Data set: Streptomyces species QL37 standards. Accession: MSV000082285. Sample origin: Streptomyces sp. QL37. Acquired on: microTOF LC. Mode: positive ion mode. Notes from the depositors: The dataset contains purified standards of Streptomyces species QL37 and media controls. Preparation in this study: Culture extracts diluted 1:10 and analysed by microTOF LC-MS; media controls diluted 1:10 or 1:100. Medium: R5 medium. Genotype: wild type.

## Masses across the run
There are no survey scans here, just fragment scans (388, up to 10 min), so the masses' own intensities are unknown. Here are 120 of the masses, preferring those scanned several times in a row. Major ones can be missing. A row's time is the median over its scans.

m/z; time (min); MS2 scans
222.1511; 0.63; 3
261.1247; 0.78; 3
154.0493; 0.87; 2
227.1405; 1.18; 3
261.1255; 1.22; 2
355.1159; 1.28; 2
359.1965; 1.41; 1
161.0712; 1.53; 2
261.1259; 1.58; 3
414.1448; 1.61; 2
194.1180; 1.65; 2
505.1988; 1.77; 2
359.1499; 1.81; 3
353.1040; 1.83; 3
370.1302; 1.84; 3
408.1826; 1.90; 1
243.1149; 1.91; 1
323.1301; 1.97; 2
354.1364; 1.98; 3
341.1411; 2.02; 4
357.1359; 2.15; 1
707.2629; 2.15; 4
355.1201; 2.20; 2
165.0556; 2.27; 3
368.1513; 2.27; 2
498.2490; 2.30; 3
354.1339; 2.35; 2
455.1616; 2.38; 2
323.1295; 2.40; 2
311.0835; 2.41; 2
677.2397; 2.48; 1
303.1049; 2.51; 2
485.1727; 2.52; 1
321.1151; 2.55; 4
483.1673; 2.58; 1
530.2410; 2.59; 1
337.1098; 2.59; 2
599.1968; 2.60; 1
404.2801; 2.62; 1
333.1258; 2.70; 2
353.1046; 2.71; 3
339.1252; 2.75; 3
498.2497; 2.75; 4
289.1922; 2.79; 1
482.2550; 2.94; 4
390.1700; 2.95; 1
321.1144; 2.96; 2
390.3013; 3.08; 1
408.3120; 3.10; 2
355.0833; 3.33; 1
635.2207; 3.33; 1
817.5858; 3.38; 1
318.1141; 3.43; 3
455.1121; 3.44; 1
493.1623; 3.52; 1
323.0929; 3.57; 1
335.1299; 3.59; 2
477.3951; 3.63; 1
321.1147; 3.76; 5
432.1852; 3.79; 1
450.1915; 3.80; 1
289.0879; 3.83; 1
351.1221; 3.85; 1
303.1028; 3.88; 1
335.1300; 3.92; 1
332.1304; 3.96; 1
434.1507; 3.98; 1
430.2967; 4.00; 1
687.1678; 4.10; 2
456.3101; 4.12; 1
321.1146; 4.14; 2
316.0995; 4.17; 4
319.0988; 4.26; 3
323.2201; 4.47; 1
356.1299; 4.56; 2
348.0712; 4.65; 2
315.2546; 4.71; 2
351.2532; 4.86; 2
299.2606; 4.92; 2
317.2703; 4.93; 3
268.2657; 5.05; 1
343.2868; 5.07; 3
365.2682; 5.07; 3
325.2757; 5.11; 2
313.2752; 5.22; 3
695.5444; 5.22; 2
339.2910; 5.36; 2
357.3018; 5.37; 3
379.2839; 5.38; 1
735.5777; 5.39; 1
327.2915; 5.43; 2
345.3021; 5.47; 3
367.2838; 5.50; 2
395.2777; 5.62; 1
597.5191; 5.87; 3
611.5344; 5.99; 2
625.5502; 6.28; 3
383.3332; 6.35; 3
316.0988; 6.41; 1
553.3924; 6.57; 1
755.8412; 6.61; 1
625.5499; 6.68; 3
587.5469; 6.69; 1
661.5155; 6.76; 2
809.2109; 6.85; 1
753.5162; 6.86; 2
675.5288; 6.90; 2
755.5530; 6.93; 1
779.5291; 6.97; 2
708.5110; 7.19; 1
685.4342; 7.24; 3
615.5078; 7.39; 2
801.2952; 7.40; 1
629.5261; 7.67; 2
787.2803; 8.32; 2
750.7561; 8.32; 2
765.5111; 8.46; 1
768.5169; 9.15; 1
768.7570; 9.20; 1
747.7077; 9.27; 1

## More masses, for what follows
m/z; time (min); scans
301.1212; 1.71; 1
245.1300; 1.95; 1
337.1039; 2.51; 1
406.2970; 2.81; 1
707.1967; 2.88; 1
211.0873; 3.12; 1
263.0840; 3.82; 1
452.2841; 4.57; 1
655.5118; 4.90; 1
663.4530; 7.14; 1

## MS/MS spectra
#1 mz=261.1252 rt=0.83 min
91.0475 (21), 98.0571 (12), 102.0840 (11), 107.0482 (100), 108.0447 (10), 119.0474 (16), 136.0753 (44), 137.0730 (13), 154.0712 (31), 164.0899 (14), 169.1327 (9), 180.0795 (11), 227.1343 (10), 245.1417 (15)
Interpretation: [M+H]+ of C14H16N2O3; a weak lead is cyclo(tyrosyl-prolyl), O=C1NC(Cc2ccc(O)cc2)C(=O)N2CCCC12 or something close to it.
Assigned peaks:
- 107.0482 = C7H7O+
- 108.0447 = C6H6NO+
- 119.0474 = C8H7O+
- 136.0753 = C8H10NO+
- 180.0795 = C13H10N+

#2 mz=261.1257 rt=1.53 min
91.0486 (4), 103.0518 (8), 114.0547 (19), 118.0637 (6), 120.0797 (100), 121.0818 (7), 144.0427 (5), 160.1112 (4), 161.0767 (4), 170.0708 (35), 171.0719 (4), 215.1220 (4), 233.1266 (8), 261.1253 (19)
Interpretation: Level 3: C14H16N2O3 | [M+H]+ | cyclo(Phe-4-Hyp) or isomer | N12CC(O)CC1C(=O)NC(Cc1ccccc1)C2=O.
Assigned peaks:
- 103.0518 = C3H7N2O2+
- 114.0547 = C5H8NO2+
- 120.0797 = C8H10N+
- 233.1266 = C13H17N2O2+ (loss of CO)
- 261.1253 = C14H17N2O3+ (precursor)

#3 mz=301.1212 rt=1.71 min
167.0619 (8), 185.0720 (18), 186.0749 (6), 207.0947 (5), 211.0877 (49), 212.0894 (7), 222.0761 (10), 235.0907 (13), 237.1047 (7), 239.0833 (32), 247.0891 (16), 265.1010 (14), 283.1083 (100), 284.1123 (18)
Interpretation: [M+H]+ of C16H16N2O4; best candidate, uncertain: 3,4,5-trihydroxy-1-(9H-pyrido[3,4-b]indol-1-yl)pentan-1-one, O=C(CC(O)C(O)CO)c1nccc2c1[nH]c1ccccc12. Likely class: Harmala alkaloids.
Assigned peaks:
- 167.0619 = C11H7N2+
- 185.0720 = C11H9N2O+
- 211.0877 = C13H11N2O+ (loss of C3H6O3)
- 222.0761 = C11H12NO4+ (loss of C5H5N)
- 237.1047 = C15H13N2O+ (loss of CH2O2 + H2O)
- 239.0833 = C14H11N2O2+ (loss of C2H6O2)
- 247.0891 = C16H11N2O+ (loss of 3 H2O)
- 283.1083 = C16H15N2O3+ (loss of H2O)
Chance of each structure for C16H16N2O4 [M+H]+:
- 3,4,5-trihydroxy-1-(9H-pyrido[3,4-b]indol-1-yl)pentan-1-one, O=C(CC(O)C(O)CO)c1nccc2c1[nH]c1ccccc12 0.61
- 3,4,5-trihydroxy-2-(9H-pyrido[3,4-b]indol-1-yl)pentanal, O=CC(c1nccc2c1[nH]c1ccccc12)C(O)C(O)CO 0.03
- other 0.36

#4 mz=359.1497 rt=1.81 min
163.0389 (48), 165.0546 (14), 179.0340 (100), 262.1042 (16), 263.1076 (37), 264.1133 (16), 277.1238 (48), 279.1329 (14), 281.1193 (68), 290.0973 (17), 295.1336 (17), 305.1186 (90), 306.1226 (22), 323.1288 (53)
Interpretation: C20H23O6+; most likely C20H22O6 as [M+H]+. No structure assigned.
Assigned peaks:
- 163.0389 = C9H7O3+
- 165.0546 = C9H9O3+
- 179.0340 = C9H7O4+
- 263.1076 = C18H15O2+
- 277.1238 = C19H17O2+
- 281.1193 = C18H17O3+ (loss of C2H6O3)
- 295.1336 = C19H19O3+ (loss of CH2O2 + H2O)
- 305.1186 = C20H17O3+ (loss of 3 H2O)
- 323.1288 = C20H19O4+ (loss of 2 H2O)
Chance of each structure for C20H22O6 [M+H]+:
- COc1cccc2c1C(O)C1(O)C=CC3=C(C(=O)CC(C)(O)C3)C1C2O 0.32
- COc1cccc2c1C(O)C1(O)C=CC3=C(C(=O)CC(C)C3O)C1C2O 0.13
- other 0.55

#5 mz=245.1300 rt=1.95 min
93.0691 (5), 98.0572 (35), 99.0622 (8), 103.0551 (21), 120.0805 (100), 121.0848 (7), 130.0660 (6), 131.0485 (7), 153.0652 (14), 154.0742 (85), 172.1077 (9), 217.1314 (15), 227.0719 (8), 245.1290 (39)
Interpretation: [M+H]+ of C14H16N2O2; probably cyclo(L-Phe-D-Pro), O=C1NC(Cc2ccccc2)C(=O)N2CCCC12 or a near isomer. Likely class: Carboxylic acids and derivatives.
Assigned peaks:
- 93.0691 = C7H9+
- 103.0551 = C8H7+
- 120.0805 = C8H10N+
- 130.0660 = C9H8N+
- 131.0485 = C9H7O+
- 153.0652 = C7H9N2O2+ (loss of C7H8)
- 217.1314 = C13H17N2O+ (loss of CO)
- 245.1290 = C14H17N2O2+ (precursor)

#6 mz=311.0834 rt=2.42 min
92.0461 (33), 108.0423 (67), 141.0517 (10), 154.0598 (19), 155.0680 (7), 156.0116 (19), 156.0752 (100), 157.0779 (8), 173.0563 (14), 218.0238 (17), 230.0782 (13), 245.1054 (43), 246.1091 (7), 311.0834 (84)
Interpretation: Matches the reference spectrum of Sulfadimethoxine. Formula C12H14N4O4S, ion [M+H]+, structure COc1cc(NS(=O)(=O)c2ccc(N)cc2)nc(OC)n1. Alternative with the same formula: Sulfadoxine (COc1ncnc(NS(=O)(=O)c2ccc(N)cc2)c1OC).
Assigned peaks:
- 154.0598 = C6H8N3O2+
- 156.0116 = C6H6NO2S+
- 156.0752 = C6H10N3O2+
- 173.0563 = C6H9N2O4+
- 218.0238 = C6H8N3O4S+ (loss of C6H7N)
- 245.1054 = C12H13N4O2+ (loss of H2O2S)
- 311.0834 = C12H15N4O4S+ (precursor)

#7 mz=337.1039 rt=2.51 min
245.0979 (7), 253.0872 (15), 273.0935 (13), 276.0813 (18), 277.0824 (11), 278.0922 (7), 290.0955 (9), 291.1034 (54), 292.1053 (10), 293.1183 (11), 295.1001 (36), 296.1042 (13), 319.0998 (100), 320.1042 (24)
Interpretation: [M+H]+ of C20H16O5, probably COc1cccc2c1C(=O)c1ccc3c(c1C2=O)C(=O)CC(C)(O)C3. Likely class: Angucyclines.
Assigned peaks:
- 245.0979 = C18H13O+ (loss of C2H4O4)
- 253.0872 = C16H13O3+ (loss of C4H4O2)
- 273.0935 = C19H13O2+ (loss of CH2O2 + H2O)
- 291.1034 = C19H15O3+ (loss of CH2O2)
- 293.1183 = C19H17O3+ (loss of CO2)
- 319.0998 = C20H15O4+ (loss of H2O)
Chance of each structure for C20H16O5 [M+H]+:
- COc1cccc2c1C(=O)c1ccc3c(c1C2=O)C(=O)CC(C)(O)C3 0.73
- Fujianmycin B, COc1cccc2c1C(=O)c1ccc3c(c1C2=O)C(=O)CC(C)C3O 0.04
- other 0.23

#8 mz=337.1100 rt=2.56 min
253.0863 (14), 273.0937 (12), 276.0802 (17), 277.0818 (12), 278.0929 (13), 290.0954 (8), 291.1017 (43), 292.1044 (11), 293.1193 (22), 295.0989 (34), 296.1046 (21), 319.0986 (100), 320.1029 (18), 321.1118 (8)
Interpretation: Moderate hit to 3-hydroxy-8-methoxy-3-methyl-2,4-dihydrobenzo[a]anthracene-1,7,12-trione, COc1cccc2c1C(=O)c1ccc3c(c1C2=O)C(=O)CC(C)(O)C3; C20H16O5 as [M+H]+. The formula is firmer than the structure.
Assigned peaks:
- 253.0863 = C16H13O3+ (loss of C4H4O2)
- 273.0937 = C19H13O2+ (loss of CH2O2 + H2O)
- 291.1017 = C19H15O3+ (loss of CH2O2)
- 293.1193 = C19H17O3+ (loss of CO2)
- 295.0989 = C18H15O4+ (loss of C2H2O)
- 319.0986 = C20H15O4+ (loss of H2O)

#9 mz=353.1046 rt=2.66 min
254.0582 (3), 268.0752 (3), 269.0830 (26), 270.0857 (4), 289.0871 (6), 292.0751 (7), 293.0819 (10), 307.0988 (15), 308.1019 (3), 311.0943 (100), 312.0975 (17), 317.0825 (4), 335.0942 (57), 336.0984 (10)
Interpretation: Level 2: 3,6-dihydroxy-8-methoxy-3-methyl-2,4-dihydrobenzo[a]anthracene-1,7,12-trione | C20H16O6 | [M+H]+ | COc1cccc2c1C(=O)c1c(O)cc3c(c1C2=O)C(=O)CC(C)(O)C3.
Assigned peaks:
- 269.0830 = C16H13O4+ (loss of C4H4O2)
- 289.0871 = C19H13O3+ (loss of CH2O2 + H2O)
- 293.0819 = C18H13O4+ (loss of C2H4O2)
- 307.0988 = C19H15O4+ (loss of CH2O2)
- 311.0943 = C18H15O5+ (loss of C2H2O)
- 317.0825 = C20H13O4+ (loss of 2 H2O)
- 335.0942 = C20H15O5+ (loss of H2O)

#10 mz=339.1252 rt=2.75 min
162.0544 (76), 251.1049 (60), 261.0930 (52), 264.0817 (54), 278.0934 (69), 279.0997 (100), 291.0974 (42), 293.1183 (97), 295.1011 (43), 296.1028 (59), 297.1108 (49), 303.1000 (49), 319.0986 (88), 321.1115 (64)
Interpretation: C20H19O5+; most likely C20H18O5 as [M+H]+. No structure assigned.
Assigned peaks:
- 251.1049 = C17H15O2+ (loss of C3H4O3)
- 261.0930 = C18H13O2+ (loss of C2H6O3)
- 279.0997 = C18H15O3+ (loss of C2H4O2)
- 293.1183 = C19H17O3+ (loss of CH2O2)
- 297.1108 = C18H17O4+ (loss of C2H2O)
- 303.1000 = C20H15O3+ (loss of 2 H2O)
- 321.1115 = C20H17O4+ (loss of H2O)
Chance of each structure for C20H18O5 [M+H]+:
- COc1cccc2c1C1Oc3ccc4c(c3C2O1)C(=O)CC(C)(O)C4 0.20
- 12-deoxo-12-hydroxy-8-O-methyltetrangomycin, COc1cccc2c1C(=O)c1ccc3c(c1C2O)C(=O)CC(C)(O)C3 0.03
- Angucyclinone C, COc1cccc2c1COc1ccc3c(c1C2=O)C(=O)CC(C)(O)C3 0.03
- other 0.74

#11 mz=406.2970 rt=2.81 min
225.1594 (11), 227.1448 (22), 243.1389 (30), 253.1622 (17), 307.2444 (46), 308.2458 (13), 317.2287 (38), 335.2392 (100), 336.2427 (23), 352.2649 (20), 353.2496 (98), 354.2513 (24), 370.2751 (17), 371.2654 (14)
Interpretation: [M+H]+ of C24H39NO4; best candidate, uncertain: CC(CCC(N)=O)C1CCC2C3C(O)CC4CC(O)CCC4(C)C3CC(=O)C12C.
Assigned peaks:
- 307.2444 = C23H31+
- 317.2287 = C24H29+
- 335.2392 = C24H31O+
- 352.2649 = C24H34NO+ (loss of 3 H2O)
- 353.2496 = C24H33O2+ (loss of 2 H2O + NH3)
- 370.2751 = C24H36NO2+ (loss of 2 H2O)
Chance of each structure for C24H39NO4 [M+H]+:
- CC(CCC(N)=O)C1CCC2C3C(O)CC4CC(O)CCC4(C)C3CC(=O)C12C 0.52
- other 0.48

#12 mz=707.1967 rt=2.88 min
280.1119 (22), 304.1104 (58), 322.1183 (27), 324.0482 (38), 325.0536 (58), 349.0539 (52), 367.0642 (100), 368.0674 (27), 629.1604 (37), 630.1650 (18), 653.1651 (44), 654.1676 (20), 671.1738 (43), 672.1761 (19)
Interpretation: [M+H]+ of C40H34O10S; best candidate, uncertain: Thioangucycline C, COc1cccc2c1C(=O)c1c(Sc3cc4c(c5c3C(O)c3c(OC)cccc3C5O)C(=O)CC(C)(O)C4)cc3c(c1C2=O)C(=O)CC(C)(O)C3.
Assigned peaks:
- 629.1604 = C38H29O7S+ (loss of C2H6O3)
- 653.1651 = C40H29O7S+ (loss of 3 H2O)
- 671.1738 = C40H31O8S+ (loss of 2 H2O)
Chance of each structure for C40H34O10S [M+H]+:
- Thioangucycline C, COc1cccc2c1C(=O)c1c(Sc3cc4c(c5c3C(O)c3c(OC)cccc3C5O)C(=O)CC(C)(O)C4)cc3c(c1C2=O)C(=O)CC(C)(O)C3 0.57
- other 0.43

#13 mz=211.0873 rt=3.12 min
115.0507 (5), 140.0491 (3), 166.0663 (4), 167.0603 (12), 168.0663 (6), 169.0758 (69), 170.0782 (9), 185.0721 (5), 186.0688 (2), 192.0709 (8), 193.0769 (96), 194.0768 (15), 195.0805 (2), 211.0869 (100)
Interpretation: 1-acetyl beta carboline, C13H10N2O, [M+H]+, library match (level 2). SMILES c1ccc2[nH]c3c(C(C)=O)nccc3c2c1.
Assigned peaks:
- 166.0663 = C12H8N+ (loss of CH3NO)
- 167.0603 = C11H7N2+ (loss of C2H4O)
- 169.0758 = C11H9N2+ (loss of C2H2O)
- 185.0721 = C11H9N2O+ (loss of C2H2)
- 193.0769 = C13H9N2+ (loss of H2O)
- 211.0869 = C13H11N2O+ (precursor)

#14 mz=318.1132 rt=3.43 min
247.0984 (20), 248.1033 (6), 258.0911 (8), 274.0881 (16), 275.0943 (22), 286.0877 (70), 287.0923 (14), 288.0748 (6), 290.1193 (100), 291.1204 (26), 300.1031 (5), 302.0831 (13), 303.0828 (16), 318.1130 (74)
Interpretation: C20H16NO3+; most likely C20H15NO3 as [M+H]+. No structure assigned.
Assigned peaks:
- 258.0911 = C18H12NO+ (loss of C2H4O2)
- 274.0881 = C18H12NO2+ (loss of C2H4O)
- 286.0877 = C19H12NO2+ (loss of CH4O)
- 290.1193 = C19H16NO2+ (loss of CO)
- 300.1031 = C20H14NO2+ (loss of H2O)
- 302.0831 = C19H12NO3+ (loss of CH4)
- 318.1130 = C20H16NO3+ (precursor)

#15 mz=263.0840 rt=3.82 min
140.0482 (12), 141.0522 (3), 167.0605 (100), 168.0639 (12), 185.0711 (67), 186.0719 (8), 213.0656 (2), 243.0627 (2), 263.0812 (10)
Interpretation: [M+H]+ of C16H10N2O2; best candidate, uncertain: furan-2-yl(9H-pyrido[3,4-b]indol-1-yl)methanone, O=C(c1ccco1)c1nccc2c1[nH]c1ccccc12.
Assigned peaks:
- 140.0482 = C10H6N+
- 167.0605 = C11H7N2+ (loss of C5H4O2)
- 263.0812 = C16H11N2O2+ (precursor)
Chance of each structure for C16H10N2O2 [M+H]+:
- furan-2-yl(9H-pyrido[3,4-b]indol-1-yl)methanone, O=C(c1ccco1)c1nccc2c1[nH]c1ccccc12 0.66
- furan-2-yl(pyrrolo[1,2-a]quinoxalin-4-yl)methanone, O=C(c1ccco1)c1nc2ccccc2n2cccc12 0.03
- other 0.31

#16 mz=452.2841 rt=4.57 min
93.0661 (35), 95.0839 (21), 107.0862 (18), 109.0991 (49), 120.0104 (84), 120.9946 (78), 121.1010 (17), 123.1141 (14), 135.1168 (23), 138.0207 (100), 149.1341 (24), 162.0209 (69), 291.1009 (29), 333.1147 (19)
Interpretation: [M+H]+ of C25H41NO4S; best candidate, uncertain: CC(=O)NC(CS(=O)CC=C(C)CCC=C(C)CCC=C(C)CCC=C(C)C)C(=O)O.
Assigned peaks:
- 95.0839 = C7H11+
- 107.0862 = C8H11+
- 120.0104 = C3H6NO2S+
- 120.9946 = C3H5O3S+
- 121.1010 = C9H13+
- 135.1168 = C10H15+
- 138.0207 = C3H8NO3S+
- 149.1341 = C11H17+
- 162.0209 = C5H8NO3S+
Chance of each structure for C25H41NO4S [M+H]+:
- CC(=O)NC(CS(=O)CC=C(C)CCC=C(C)CCC=C(C)CCC=C(C)C)C(=O)O 0.52
- other 0.48

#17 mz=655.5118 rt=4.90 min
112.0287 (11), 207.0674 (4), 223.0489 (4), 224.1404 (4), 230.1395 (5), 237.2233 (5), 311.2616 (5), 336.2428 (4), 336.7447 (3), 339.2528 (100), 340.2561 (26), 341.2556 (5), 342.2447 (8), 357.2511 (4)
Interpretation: Probably MG 15:0, C18H36O4, as [2M+Na]+. This ion alone may not settle the call.
Assigned peaks:
- 237.2233 = C16H29O+
- 311.2616 = C19H35O3+

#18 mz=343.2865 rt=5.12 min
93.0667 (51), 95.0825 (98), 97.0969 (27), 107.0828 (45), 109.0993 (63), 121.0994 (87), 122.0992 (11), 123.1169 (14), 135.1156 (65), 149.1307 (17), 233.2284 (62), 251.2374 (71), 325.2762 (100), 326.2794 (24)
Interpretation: [M+H]+ of MG 17:1, C20H38O4.
Assigned peaks:
- 109.0993 = C8H13+
- 121.0994 = C9H13+
- 123.1169 = C9H15+
- 135.1156 = C10H15+
- 149.1307 = C11H17+
- 233.2284 = C17H29+
- 251.2374 = C17H31O+ (loss of C3H8O3)
- 325.2762 = C20H37O3+ (loss of H2O)

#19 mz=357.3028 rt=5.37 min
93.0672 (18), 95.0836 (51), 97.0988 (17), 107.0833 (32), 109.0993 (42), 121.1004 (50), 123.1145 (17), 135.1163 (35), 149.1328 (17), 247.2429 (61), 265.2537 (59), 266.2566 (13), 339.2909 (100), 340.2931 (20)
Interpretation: [M+H]+ of C21H40O4. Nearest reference: MG 18:1; the fit is partial. The chain is known only by its carbons and double bonds. Compound class: monoacylglycerol.
Assigned peaks:
- 95.0836 = C7H11+
- 109.0993 = C8H13+
- 121.1004 = C9H13+
- 135.1163 = C10H15+
- 149.1328 = C11H17+
- 247.2429 = C18H31+
- 265.2537 = C18H33O+ (loss of C3H8O3)
- 339.2909 = C21H39O3+ (loss of H2O)

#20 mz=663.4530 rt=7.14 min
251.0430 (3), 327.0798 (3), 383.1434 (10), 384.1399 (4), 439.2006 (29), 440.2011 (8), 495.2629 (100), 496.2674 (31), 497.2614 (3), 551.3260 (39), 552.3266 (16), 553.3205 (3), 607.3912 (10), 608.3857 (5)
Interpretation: [M+H]+, C42H63O4P, CC(C)(C)c1ccc(OP(=O)(Oc2ccc(C(C)(C)C)cc2C(C)(C)C)Oc2ccc(C(C)(C)C)cc2C(C)(C)C)c(C(C)(C)C)c1, Tris(2,4-di-tert-butylphenyl)phosphate [level 2].
Assigned peaks:
- 383.1434 = C22H24O4P+
- 439.2006 = C26H32O4P+
- 495.2629 = C30H40O4P+
- 551.3260 = C34H48O4P+
- 607.3912 = C38H56O4P+ (loss of C4H8)

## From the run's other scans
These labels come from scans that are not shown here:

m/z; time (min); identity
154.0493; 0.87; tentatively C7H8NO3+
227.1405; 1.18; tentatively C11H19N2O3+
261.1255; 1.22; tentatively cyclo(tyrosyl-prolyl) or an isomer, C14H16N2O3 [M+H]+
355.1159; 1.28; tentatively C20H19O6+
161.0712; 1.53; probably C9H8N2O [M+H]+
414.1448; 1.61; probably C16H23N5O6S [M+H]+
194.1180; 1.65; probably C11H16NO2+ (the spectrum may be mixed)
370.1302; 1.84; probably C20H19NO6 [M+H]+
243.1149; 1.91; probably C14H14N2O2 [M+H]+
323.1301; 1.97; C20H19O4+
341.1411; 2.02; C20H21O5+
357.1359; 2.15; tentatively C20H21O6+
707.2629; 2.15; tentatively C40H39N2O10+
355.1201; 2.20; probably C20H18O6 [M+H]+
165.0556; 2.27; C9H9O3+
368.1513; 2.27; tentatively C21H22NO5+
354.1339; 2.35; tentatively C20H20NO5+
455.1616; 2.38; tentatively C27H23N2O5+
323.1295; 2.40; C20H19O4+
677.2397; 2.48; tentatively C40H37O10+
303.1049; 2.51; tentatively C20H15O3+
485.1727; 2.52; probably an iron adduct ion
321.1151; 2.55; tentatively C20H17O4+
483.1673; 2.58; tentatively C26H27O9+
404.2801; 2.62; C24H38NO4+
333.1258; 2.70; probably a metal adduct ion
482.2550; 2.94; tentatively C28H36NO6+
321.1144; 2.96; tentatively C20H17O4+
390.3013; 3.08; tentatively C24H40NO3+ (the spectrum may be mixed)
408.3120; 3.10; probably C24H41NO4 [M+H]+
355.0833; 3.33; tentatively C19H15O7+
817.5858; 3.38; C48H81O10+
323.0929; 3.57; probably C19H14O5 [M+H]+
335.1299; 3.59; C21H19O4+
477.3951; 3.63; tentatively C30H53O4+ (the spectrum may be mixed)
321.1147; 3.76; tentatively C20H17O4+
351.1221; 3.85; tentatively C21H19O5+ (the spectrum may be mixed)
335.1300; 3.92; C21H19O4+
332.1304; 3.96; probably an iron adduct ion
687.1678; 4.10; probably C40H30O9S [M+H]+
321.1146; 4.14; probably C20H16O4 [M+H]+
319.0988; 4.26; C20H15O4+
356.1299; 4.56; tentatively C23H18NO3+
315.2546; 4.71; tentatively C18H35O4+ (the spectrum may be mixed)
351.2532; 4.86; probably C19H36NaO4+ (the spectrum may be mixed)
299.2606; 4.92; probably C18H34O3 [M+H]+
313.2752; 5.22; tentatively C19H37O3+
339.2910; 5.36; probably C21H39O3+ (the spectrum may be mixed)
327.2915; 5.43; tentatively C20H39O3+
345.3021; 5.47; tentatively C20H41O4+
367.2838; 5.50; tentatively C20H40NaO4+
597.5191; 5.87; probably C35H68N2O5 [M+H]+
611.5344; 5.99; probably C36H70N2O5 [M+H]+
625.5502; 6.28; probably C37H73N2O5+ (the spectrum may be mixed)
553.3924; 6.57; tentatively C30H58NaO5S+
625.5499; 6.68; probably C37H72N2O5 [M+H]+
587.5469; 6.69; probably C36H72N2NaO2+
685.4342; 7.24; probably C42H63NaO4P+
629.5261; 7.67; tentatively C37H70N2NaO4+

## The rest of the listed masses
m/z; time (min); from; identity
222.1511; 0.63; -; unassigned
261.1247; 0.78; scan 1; tentatively cyclo(tyrosyl-prolyl) or an isomer, C14H16N2O3 [M+H]+
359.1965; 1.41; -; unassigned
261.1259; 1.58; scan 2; tentatively cyclo(Phe-4-Hyp) or an isomer, C14H16N2O3 [M+H]+
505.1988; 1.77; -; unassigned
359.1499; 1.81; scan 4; probably C20H22O6 [M+H]+
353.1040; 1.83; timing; probably [M+H-NH3]+ of the molecule that gives 370.1302 (C20H19NO6)
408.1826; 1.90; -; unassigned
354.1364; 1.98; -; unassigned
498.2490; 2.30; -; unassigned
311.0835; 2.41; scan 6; putatively Sulfadimethoxine or an isomer, C12H14N4O4S [M+H]+, often an added standard
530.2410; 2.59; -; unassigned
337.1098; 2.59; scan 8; tentatively 3-hydroxy-8-methoxy-3-methyl-2,4-dihydrobenzo[a]anthracene-1,7,12-trione or an isomer, C20H16O5 [M+H]+
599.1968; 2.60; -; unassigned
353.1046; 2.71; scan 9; putatively 3,6-dihydroxy-8-methoxy-3-methyl-2,4-dihydrobenzo[a]anthracene-1,7,12-trione, C20H16O6 [M+H]+
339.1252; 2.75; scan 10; probably C20H18O5 [M+H]+
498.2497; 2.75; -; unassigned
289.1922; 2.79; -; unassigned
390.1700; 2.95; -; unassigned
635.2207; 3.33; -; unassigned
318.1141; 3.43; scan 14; probably C20H15NO3 [M+H]+
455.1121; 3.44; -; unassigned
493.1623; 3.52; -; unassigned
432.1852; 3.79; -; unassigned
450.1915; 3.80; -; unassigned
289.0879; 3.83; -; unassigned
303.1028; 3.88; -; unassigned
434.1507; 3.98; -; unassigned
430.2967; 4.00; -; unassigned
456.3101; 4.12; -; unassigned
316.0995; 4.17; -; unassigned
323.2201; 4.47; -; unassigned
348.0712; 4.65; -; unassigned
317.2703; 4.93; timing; probably [M+H]+ of the molecule that gives 655.5118 (likely MG 15:0)
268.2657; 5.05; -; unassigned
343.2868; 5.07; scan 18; MG 17:1, C20H38O4 [M+H]+
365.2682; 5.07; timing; probably [M+Na]+ of the molecule that gives 343.2868 (MG 17:1)
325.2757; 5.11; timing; probably [M+H-H2O]+ of the molecule that gives 343.2868 (MG 17:1)
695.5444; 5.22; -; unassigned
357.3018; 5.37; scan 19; tentatively MG 18:1 or an isomer, C21H40O4 [M+H]+
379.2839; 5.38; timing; probably [M+Na]+ of the molecule that gives 357.3018 (tentatively MG 18:1 or an isomer)
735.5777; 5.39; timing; probably [2M+Na]+ of the molecule that gives 357.3018 (tentatively MG 18:1 or an isomer)
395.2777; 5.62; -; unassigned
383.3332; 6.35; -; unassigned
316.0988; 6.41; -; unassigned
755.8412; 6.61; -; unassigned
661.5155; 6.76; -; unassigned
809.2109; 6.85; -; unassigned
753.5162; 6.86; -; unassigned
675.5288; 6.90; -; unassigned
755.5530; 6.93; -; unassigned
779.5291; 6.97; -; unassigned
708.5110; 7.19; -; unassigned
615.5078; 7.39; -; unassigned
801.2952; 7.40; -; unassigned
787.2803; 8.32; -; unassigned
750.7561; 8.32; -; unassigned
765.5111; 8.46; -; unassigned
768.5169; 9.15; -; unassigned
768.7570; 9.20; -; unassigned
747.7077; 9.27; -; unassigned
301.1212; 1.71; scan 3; tentatively 3,4,5-trihydroxy-1-(9H-pyrido[3,4-b]indol-1-yl)pentan-1-one, C16H16N2O4 [M+H]+
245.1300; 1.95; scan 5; likely cyclo(L-Phe-D-Pro) or an isomer, C14H16N2O2 [M+H]+
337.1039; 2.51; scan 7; likely COc1cccc2c1C(=O)c1ccc3c(c1C2=O)C(=O)CC(C)(O)C3, C20H16O5 [M+H]+
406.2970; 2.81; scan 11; tentatively CC(CCC(N)=O)C1CCC2C3C(O)CC4CC(O)CCC4(C)C3CC(=O)C12C, C24H39NO4 [M+H]+
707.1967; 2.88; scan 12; tentatively Thioangucycline C, C40H34O10S [M+H]+
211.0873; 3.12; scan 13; putatively 1-acetyl beta carboline, C13H10N2O [M+H]+
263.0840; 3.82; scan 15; tentatively furan-2-yl(9H-pyrido[3,4-b]indol-1-yl)methanone, C16H10N2O2 [M+H]+
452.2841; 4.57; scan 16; tentatively CC(=O)NC(CS(=O)CC=C(C)CCC=C(C)CCC=C(C)CCC=C(C)C)C(=O)O, C25H41NO4S [M+H]+
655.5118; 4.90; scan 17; likely MG 15:0, C18H36O4 [2M+Na]+
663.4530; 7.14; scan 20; putatively Tris(2,4-di-tert-butylphenyl)phosphate, C42H63O4P [M+H]+, usually a lab contaminant

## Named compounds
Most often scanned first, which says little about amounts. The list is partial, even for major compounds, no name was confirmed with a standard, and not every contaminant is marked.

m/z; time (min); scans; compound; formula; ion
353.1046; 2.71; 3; putatively 3,6-dihydroxy-8-methoxy-3-methyl-2,4-dihydrobenzo[a]anthracene-1,7,12-trione; C20H16O6; [M+H]+
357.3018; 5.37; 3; tentatively MG 18:1 or an isomer; C21H40O4; [M+H]+
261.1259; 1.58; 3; tentatively cyclo(Phe-4-Hyp) or an isomer; C14H16N2O3; [M+H]+
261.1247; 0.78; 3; tentatively cyclo(tyrosyl-prolyl) or an isomer; C14H16N2O3; [M+H]+
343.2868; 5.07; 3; MG 17:1; C20H38O4; [M+H]+
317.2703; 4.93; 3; likely MG 15:0; C18H36O4; probably [M+H]+
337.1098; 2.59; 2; tentatively 3-hydroxy-8-methoxy-3-methyl-2,4-dihydrobenzo[a]anthracene-1,7,12-trione or an isomer; C20H16O5; [M+H]+
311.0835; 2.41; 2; putatively Sulfadimethoxine or an isomer, often an added standard; C12H14N4O4S; [M+H]+
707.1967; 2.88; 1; tentatively Thioangucycline C; C40H34O10S; [M+H]+
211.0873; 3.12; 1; putatively 1-acetyl beta carboline; C13H10N2O; [M+H]+
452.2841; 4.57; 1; tentatively CC(=O)NC(CS(=O)CC=C(C)CCC=C(C)CCC=C(C)CCC=C(C)C)C(=O)O; C25H41NO4S; [M+H]+
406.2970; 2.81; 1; tentatively CC(CCC(N)=O)C1CCC2C3C(O)CC4CC(O)CCC4(C)C3CC(=O)C12C; C24H39NO4; [M+H]+
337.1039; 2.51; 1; likely COc1cccc2c1C(=O)c1ccc3c(c1C2=O)C(=O)CC(C)(O)C3; C20H16O5; [M+H]+
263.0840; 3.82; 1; tentatively furan-2-yl(9H-pyrido[3,4-b]indol-1-yl)methanone; C16H10N2O2; [M+H]+
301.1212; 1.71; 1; tentatively 3,4,5-trihydroxy-1-(9H-pyrido[3,4-b]indol-1-yl)pentan-1-one; C16H16N2O4; [M+H]+
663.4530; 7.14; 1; putatively Tris(2,4-di-tert-butylphenyl)phosphate, usually a lab contaminant; C42H63O4P; [M+H]+
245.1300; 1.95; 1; likely cyclo(L-Phe-D-Pro) or an isomer; C14H16N2O2; [M+H]+